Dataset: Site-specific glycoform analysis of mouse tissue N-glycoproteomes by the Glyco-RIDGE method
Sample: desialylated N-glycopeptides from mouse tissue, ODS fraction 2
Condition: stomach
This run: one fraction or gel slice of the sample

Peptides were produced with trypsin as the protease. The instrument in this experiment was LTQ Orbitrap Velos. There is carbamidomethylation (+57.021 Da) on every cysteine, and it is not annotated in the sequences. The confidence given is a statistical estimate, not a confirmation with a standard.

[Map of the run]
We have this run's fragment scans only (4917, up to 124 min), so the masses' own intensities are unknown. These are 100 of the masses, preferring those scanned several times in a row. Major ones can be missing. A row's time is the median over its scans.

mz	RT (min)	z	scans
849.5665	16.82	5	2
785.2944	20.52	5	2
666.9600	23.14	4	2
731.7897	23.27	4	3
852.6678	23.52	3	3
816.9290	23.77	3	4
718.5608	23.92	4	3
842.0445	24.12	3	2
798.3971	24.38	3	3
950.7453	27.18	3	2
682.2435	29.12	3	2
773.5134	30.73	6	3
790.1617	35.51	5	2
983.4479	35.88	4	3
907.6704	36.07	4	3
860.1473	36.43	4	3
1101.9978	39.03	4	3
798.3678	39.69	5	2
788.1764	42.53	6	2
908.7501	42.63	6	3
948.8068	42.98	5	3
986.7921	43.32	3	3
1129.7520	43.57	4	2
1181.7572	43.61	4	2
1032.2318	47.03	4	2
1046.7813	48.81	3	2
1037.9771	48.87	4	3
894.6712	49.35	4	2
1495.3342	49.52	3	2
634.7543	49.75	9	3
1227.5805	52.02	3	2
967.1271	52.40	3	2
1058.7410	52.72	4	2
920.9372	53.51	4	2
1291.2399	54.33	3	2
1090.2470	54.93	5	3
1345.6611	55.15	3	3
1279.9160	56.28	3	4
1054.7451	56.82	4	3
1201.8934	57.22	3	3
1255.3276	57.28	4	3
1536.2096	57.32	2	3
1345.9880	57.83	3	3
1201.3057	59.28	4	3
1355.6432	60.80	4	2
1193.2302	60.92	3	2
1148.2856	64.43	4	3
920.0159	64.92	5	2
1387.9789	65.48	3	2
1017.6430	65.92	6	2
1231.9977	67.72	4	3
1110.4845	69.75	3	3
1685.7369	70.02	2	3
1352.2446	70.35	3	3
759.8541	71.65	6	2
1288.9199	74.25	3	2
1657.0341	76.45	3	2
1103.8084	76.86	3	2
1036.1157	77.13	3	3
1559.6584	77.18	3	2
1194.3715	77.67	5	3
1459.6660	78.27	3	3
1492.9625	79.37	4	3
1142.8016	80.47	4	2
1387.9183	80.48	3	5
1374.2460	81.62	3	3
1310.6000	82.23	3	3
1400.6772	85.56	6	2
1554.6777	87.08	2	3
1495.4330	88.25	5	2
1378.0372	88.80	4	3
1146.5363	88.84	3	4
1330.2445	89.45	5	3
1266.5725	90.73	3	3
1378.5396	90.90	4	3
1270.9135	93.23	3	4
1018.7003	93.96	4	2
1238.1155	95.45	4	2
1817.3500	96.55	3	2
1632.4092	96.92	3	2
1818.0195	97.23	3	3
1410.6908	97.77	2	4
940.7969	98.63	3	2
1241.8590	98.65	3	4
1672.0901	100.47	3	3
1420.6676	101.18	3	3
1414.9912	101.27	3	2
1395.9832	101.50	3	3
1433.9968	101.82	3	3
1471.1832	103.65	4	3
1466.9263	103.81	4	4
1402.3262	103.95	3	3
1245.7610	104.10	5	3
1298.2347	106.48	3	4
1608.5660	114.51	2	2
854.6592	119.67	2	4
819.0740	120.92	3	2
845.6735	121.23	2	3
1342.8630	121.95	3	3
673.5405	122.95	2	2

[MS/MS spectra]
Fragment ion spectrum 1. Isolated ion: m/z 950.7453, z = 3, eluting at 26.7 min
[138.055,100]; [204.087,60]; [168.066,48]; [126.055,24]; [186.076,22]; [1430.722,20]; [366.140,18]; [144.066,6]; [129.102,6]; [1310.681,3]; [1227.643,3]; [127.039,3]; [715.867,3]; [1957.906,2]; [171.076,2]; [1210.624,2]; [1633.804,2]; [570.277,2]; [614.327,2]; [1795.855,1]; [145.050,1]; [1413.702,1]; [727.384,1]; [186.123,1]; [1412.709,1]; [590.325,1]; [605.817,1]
Match: VN[+1622.5816]SSLHSQISR
Certainty: fairly confident, 90%
Source protein: Laminin subunit gamma-1 (Lamc1, P02468)
Fragment ions: 138.055 -> HexNAc fragment oxonium; 144.066 -> HexNAc fragment oxonium; 168.066 -> HexNAc-2H2O oxonium; 186.076 -> HexNAc-H2O oxonium; 186.123 -> a2; 204.087 -> HexNAc oxonium; 366.140 -> HexHexNAc oxonium; 590.325 -> y5; 614.327 -> Y0²⁺; 715.867 -> Y1²⁺; 727.384 -> y6; 1227.643 -> Y0; 1430.722 -> Y1; 1633.804 -> Y2; 1795.855 -> Y3; 1957.906 -> Y4

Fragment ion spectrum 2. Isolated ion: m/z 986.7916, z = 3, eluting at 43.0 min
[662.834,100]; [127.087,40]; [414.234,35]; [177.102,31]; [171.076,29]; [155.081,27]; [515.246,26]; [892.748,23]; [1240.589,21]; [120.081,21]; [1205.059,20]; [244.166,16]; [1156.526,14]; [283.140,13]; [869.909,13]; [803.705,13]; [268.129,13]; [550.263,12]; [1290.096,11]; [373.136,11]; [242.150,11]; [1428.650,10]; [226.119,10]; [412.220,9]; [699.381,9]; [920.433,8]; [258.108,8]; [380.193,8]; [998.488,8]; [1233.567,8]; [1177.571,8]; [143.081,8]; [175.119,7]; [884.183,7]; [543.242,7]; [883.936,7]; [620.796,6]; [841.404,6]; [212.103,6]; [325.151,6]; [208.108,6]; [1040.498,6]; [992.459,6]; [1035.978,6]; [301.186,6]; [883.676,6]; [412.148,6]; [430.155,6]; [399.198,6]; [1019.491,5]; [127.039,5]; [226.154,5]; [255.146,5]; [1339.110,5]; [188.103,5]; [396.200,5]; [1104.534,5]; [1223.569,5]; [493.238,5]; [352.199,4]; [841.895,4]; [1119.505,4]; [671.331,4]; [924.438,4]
Match: GPAGPP[+15.9949]GPP[+15.9949]GASGSP[+15.9949]GLQGMP[+15.9949]GERGGP[+15.9949]GSP[+15.9949]GPK
Certainty: leaning, 75%
Source protein: Collagen alpha-1(III) chain (Col3a1, P08121), if the peptide is right
Fragment ions: 127.087 -> a2; 155.081 -> b2; 208.108 -> b3-H2O; 226.119 -> b3; 226.154 -> y2-H2O; 244.166 -> y2; 255.146 -> a4; 258.108 -> int(GSP[+15.9949]); 268.129 -> int(GPP[+15.9949]); 283.140 -> b4; 301.186 -> y3; 325.151 -> int(GPP[+15.9949]G); 352.199 -> a5; 380.193 -> b5; 412.220 -> int(P[+15.9949]GLQ); 414.234 -> y4; 493.238 -> b6; 550.263 -> b7; 620.796 -> y13²⁺; 671.331 -> y7; 920.433 -> y19²⁺; 992.459 -> y21²⁺; 1035.978 -> y22²⁺; 1119.505 -> b14; 1156.526 -> y25²⁺; 1205.059 -> y26²⁺; 1223.569 -> y13-NH3; 1233.567 -> y27²⁺; 1240.589 -> y13; 1290.096 -> y28²⁺; 1428.650 -> y15

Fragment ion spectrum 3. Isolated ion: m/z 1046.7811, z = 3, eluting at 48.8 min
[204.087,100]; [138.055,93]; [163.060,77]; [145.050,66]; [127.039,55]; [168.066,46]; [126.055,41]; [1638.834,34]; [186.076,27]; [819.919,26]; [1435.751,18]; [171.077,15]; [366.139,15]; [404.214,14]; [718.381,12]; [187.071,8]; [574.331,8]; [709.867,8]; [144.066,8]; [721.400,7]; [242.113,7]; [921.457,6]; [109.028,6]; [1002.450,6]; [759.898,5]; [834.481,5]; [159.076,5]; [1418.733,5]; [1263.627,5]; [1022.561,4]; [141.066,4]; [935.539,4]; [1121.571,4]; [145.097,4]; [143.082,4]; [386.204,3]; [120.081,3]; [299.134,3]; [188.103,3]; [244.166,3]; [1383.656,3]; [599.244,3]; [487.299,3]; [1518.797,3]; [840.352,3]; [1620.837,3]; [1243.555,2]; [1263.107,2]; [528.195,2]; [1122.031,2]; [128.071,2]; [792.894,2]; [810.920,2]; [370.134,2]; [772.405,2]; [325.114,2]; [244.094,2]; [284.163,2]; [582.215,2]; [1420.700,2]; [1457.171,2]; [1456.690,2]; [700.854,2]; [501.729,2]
Match: GELN[+1702.5813]STLFSSRPK
Certainty: fairly confident, 90%
Source protein: Prenylcysteine oxidase 1 (Pcyox1, Q9CQF9)
Fragment ions: 120.081 -> immonium F; 138.055 -> HexNAc fragment oxonium; 144.066 -> HexNAc fragment oxonium; 159.076 -> a2; 168.066 -> HexNAc-2H2O oxonium; 186.076 -> HexNAc-H2O oxonium; 187.071 -> b2; 204.087 -> HexNAc oxonium; 244.166 -> y2; 366.139 -> HexHexNAc oxonium; 487.299 -> y4; 528.195 -> Hex2HexNAc oxonium; 574.331 -> y5; 718.381 -> Y0²⁺; 721.400 -> y6; 819.919 -> Y1²⁺; 834.481 -> y7; 921.457 -> Y2²⁺; 935.539 -> y8; 1022.561 -> y9; 1435.751 -> Y0; 1638.834 -> Y1

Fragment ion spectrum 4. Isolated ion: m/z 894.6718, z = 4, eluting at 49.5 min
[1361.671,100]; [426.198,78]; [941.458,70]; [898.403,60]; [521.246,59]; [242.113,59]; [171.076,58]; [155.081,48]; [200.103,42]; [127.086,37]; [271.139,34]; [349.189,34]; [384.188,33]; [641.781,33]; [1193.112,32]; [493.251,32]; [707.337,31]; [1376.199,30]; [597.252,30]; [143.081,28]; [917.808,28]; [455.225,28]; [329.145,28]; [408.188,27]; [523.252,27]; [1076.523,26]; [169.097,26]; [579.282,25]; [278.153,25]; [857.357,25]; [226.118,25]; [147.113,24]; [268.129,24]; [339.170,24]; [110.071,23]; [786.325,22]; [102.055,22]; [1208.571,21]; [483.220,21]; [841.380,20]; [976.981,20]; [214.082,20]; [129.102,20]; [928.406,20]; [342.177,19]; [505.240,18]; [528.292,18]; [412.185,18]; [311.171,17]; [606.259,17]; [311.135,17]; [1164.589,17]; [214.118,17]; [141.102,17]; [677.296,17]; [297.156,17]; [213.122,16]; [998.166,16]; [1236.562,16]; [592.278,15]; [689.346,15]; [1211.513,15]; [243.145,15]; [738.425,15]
Match: SSGPPPPSGSSGSEAAAGAAAPASQHPATGTGAVQTEAMK
Certainty: fairly confident, 90%
Source protein: Caprin-1 (Caprin1, Q60865)
Fragment ions: 102.055 -> immonium E; 110.071 -> immonium H; 129.102 -> y1-H2O; 147.113 -> y1; 200.103 -> int(AAG); 214.082 -> b3-H2O; 214.118 -> int(AAA); 242.113 -> int(SGP); 271.139 -> int(AAAG); 278.153 -> y2; 311.135 -> b4-H2O; 311.171 -> int(AAAP); 329.145 -> b4; 349.189 -> y3; 384.188 -> int(PASQ); 408.188 -> b5-H2O; 426.198 -> b5; 505.240 -> b6-H2O; 521.246 -> int(PASQH); 523.252 -> b6; 579.282 -> y5; 707.337 -> b8; 941.458 -> y19²⁺; 976.981 -> y20²⁺; 1076.523 -> y23²⁺; 1211.513 -> b14; 1361.671 -> y14

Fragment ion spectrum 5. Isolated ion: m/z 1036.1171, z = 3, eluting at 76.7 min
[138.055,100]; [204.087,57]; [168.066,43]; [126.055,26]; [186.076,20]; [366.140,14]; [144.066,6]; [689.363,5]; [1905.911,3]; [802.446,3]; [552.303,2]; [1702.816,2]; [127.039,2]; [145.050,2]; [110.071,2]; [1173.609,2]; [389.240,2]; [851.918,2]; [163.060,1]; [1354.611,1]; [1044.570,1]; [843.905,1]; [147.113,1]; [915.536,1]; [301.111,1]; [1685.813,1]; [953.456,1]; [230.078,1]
Match: DNATQEEILHYLEK carrying about 1404 Da of N-glycan of unsettled composition
Certainty: fairly confident, 90%
Source protein: Prosaposin (Psap, Q61207)
Fragment ions: 110.071 -> immonium H; 138.055 -> HexNAc fragment oxonium; 144.066 -> HexNAc fragment oxonium; 147.113 -> y1; 168.066 -> HexNAc-2H2O oxonium; 186.076 -> HexNAc-H2O oxonium; 204.087 -> HexNAc oxonium; 230.078 -> b2; 301.111 -> b3; 366.140 -> HexHexNAc oxonium; 389.240 -> y3; 552.303 -> y4; 689.363 -> y5; 802.446 -> y6; 851.918 -> Y0²⁺; 915.536 -> y7; 953.456 -> Y1²⁺; 1044.570 -> y8; 1173.609 -> y9; 1702.816 -> Y0; 1905.911 -> Y1

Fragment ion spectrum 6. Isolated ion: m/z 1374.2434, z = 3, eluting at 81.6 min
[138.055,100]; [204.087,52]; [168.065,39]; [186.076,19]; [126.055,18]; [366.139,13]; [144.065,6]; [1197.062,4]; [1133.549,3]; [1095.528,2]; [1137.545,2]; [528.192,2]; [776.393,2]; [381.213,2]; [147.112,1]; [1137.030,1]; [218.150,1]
Match: YELRVDLEDFENNTAYAK carrying about 1931 Da of N-glycan of unsettled composition
Certainty: fairly confident, 90%
Source protein: Microfibril-associated glycoprotein 4 (Mfap4, Q9D1H9)
Fragment ions: 138.055 -> HexNAc fragment oxonium; 144.065 -> HexNAc fragment oxonium; 147.112 -> y1; 168.065 -> HexNAc-2H2O oxonium; 186.076 -> HexNAc-H2O oxonium; 204.087 -> HexNAc oxonium; 218.150 -> y2; 366.139 -> HexHexNAc oxonium; 381.213 -> y3; 528.192 -> Hex2HexNAc oxonium; 776.393 -> b6; 1095.528 -> Y0²⁺; 1133.549 -> b9; 1197.062 -> Y1²⁺

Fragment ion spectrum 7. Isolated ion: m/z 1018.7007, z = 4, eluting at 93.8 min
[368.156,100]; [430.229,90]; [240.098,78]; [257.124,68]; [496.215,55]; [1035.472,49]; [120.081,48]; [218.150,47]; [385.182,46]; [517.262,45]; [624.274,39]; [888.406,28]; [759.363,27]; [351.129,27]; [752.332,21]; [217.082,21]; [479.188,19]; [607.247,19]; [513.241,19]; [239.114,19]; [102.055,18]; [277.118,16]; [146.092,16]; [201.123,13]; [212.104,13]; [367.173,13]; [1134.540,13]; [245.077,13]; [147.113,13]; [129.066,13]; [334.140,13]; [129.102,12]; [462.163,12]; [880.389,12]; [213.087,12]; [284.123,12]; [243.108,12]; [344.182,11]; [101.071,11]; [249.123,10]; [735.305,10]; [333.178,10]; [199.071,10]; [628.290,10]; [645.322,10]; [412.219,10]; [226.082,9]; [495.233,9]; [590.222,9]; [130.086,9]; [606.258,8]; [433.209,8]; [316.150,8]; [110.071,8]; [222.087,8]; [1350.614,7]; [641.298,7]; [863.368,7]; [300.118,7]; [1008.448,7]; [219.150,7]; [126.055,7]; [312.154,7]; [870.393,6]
Match: [-17.0265]-QQQQQQQQQQQEQQHSSFEDELSEVFENQSPDAK
Certainty: confident, 99%
Source protein: Chromogranin-A (Chga, P26339)
Fragment ions: 101.071 -> immonium Q; 102.055 -> immonium E; 110.071 -> immonium H; 120.081 -> immonium F; 129.102 -> y1-H2O; 130.086 -> y1-NH3; 147.113 -> y1; 199.071 -> int(SE-H2O); 201.123 -> y2-NH3; 212.104 -> a2; 213.087 -> int(PD); 217.082 -> int(SE); 218.150 -> y2; 222.087 -> b2-H2O; 240.098 -> b2; 243.108 -> int(NQ); 245.077 -> int(ED); 249.123 -> int(FE-CO); 257.124 -> int(QQ); 277.118 -> int(FE); 284.123 -> int(PDA); 300.118 -> int(SPD); 316.150 -> y3-NH3; 333.178 -> y3; 351.129 -> b3-NH3; 368.156 -> b3; 385.182 -> int(QQQ); 412.219 -> y4-H2O; 430.229 -> y4; 479.188 -> b4-NH3; 496.215 -> b4; 513.241 -> int(QQQQ); 517.262 -> y5; 606.258 -> b5-H2O; 607.247 -> b5-NH3; 624.274 -> b5; 628.290 -> y6-NH3; 645.322 -> y6; 735.305 -> b6-NH3; 752.332 -> b6; 759.363 -> y7; 863.368 -> b7-NH3; 870.393 -> y8-H2O; 880.389 -> b7; 888.406 -> y8; 1008.448 -> b8; 1035.472 -> y9; 1134.540 -> y10; 1350.614 -> y12

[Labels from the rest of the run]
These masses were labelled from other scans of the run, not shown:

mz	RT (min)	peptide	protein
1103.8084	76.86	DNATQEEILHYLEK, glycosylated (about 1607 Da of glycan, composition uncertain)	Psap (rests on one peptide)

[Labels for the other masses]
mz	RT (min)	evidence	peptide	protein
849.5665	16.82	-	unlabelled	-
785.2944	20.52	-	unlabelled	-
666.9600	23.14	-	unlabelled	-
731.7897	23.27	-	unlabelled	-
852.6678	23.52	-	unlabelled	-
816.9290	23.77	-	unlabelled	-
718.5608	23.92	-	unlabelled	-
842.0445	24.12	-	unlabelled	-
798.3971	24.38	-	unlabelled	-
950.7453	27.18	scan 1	VN[+1622.5816]SSLHSQISR	Lamc1
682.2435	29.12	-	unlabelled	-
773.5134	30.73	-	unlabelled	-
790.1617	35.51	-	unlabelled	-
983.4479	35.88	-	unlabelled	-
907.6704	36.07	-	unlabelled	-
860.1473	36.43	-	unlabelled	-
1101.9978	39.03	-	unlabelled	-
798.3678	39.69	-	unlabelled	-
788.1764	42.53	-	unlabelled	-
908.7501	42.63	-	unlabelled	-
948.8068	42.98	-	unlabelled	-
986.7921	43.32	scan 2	GPAGPP[+15.9949]GPP[+15.9949]GASGSP[+15.9949]GLQGMP[+15.9949]GERGGP[+15.9949]GSP[+15.9949]GPK (uncertain)	Col3a1, if the peptide is right
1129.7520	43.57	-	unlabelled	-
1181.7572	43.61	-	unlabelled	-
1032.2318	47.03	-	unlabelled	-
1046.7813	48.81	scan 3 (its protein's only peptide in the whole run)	GELN[+1702.5813]STLFSSRPK	Pcyox1 (rests on one peptide)
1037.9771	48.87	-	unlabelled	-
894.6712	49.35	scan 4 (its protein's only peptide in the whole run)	SSGPPPPSGSSGSEAAAGAAAPASQHPATGTGAVQTEAMK	Caprin1 (rests on one peptide)
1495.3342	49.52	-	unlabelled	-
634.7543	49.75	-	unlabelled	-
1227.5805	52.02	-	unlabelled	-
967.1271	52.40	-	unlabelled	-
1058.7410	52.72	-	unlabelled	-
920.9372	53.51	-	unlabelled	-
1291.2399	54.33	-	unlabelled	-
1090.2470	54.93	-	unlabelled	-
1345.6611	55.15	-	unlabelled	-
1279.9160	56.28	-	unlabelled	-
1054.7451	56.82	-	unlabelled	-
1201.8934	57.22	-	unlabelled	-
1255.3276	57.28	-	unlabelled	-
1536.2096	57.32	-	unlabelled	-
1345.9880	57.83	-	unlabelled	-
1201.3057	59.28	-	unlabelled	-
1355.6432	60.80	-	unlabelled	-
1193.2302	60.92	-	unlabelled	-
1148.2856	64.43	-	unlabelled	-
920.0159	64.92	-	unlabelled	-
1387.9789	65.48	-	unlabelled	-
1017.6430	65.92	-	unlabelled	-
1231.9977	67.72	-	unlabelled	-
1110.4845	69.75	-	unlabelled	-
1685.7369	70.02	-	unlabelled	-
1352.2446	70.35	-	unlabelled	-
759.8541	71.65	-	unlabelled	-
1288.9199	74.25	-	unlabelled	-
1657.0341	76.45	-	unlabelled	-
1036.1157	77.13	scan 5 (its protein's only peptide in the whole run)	DNATQEEILHYLEK with an N-glycan of about 1404 Da, composition not settled	Psap (rests on one peptide)
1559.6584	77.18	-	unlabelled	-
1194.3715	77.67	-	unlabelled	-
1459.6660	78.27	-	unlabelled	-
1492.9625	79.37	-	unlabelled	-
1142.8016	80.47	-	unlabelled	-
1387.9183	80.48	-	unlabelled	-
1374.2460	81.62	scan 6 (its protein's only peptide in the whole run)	YELRVDLEDFENNTAYAK plus an N-glycan near 1931 Da; its composition is open	Mfap4 (rests on one peptide)
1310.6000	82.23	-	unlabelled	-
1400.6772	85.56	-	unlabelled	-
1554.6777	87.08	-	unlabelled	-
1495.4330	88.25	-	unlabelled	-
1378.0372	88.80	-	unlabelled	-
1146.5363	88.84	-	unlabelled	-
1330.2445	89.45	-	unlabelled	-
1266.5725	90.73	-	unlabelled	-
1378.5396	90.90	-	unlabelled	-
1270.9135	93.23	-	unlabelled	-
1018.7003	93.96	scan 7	[-17.0265]-QQQQQQQQQQQEQQHSSFEDELSEVFENQSPDAK	Chga
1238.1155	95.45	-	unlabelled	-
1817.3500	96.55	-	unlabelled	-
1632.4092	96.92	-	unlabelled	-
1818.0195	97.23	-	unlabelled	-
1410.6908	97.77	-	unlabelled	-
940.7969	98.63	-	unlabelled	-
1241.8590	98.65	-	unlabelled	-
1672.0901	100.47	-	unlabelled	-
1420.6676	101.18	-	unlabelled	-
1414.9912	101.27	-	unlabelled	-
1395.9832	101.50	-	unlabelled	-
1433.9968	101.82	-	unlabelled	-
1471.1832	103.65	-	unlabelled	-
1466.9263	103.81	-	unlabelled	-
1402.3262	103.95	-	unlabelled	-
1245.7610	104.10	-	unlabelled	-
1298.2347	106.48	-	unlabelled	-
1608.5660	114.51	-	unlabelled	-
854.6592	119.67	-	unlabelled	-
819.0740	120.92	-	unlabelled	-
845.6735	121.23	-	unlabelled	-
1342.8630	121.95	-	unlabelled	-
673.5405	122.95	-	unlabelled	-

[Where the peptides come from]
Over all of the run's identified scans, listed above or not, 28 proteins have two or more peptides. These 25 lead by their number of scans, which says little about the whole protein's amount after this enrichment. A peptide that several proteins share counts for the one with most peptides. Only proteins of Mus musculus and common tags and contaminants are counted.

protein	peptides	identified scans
Laminin subunit gamma-1 (Lamc1, P02468)	7	29
Truncated profilaggrin/filaggrin flaky tail mutant form (Flg, C1KG51), a common contaminant	11	19
Collagen alpha-1(III) chain (Col3a1, P08121)	5	15
RNA-binding protein Raly (Raly, Q64012)	2	13
Filamin-A (Flna, Q8BTM8)	7	11
Basement membrane-specific heparan sulfate proteoglycan core protein (Hspg2, E9PZ16)	4	11
Aspartyl/asparaginyl beta-hydroxylase (Asph, Q8BSY0)	3	10
Mucin-2 (Muc5ac, E9QAQ8)	8	8
Collagen alpha-1(I) chain (Col1a1, P11087)	7	8
Laminin subunit alpha-4 (Lama4, P97927)	5	8
Collagen alpha-1(VI) chain (Col6a1, Q04857)	7	7
Chromogranin-A (Chga, P26339)	2	5
Collagen alpha-5(VI) chain (Col6a5, A6H584)	3	4
Collagen alpha-2(I) chain (Col1a2, Q01149)	3	4
Keratin, type II cytoskeletal 1 (KRT1, P04264, Homo sapiens), a common contaminant	2	4
Late cornified envelope 3F (Lce3f, Q6PAI4)	2	4
Laminin subunit beta-1 (Lamb1, P02469)	3	3
Titin (Ttn, A2ASS6)	3	3
Epidermal growth factor receptor kinase substrate 8-like protein 2 (Eps8l2, Q99K30)	2	3
EH domain-binding protein 1-like protein 1 (Ehbp1l1, Q99MS7)	2	3
Repetin (Rptn, P97347)	2	3
Tenascin (Tnc, Q80YX1)	2	3
STE20-like serine/threonine-protein kinase (Slk, O54988)	2	3
Filaggrin family member 2 (Flg2, A0AAA9WWH7), a common contaminant	2	3
cGMP-specific 3',5'-cyclic phosphodiesterase (Pde5a, Q8CG03)	2	2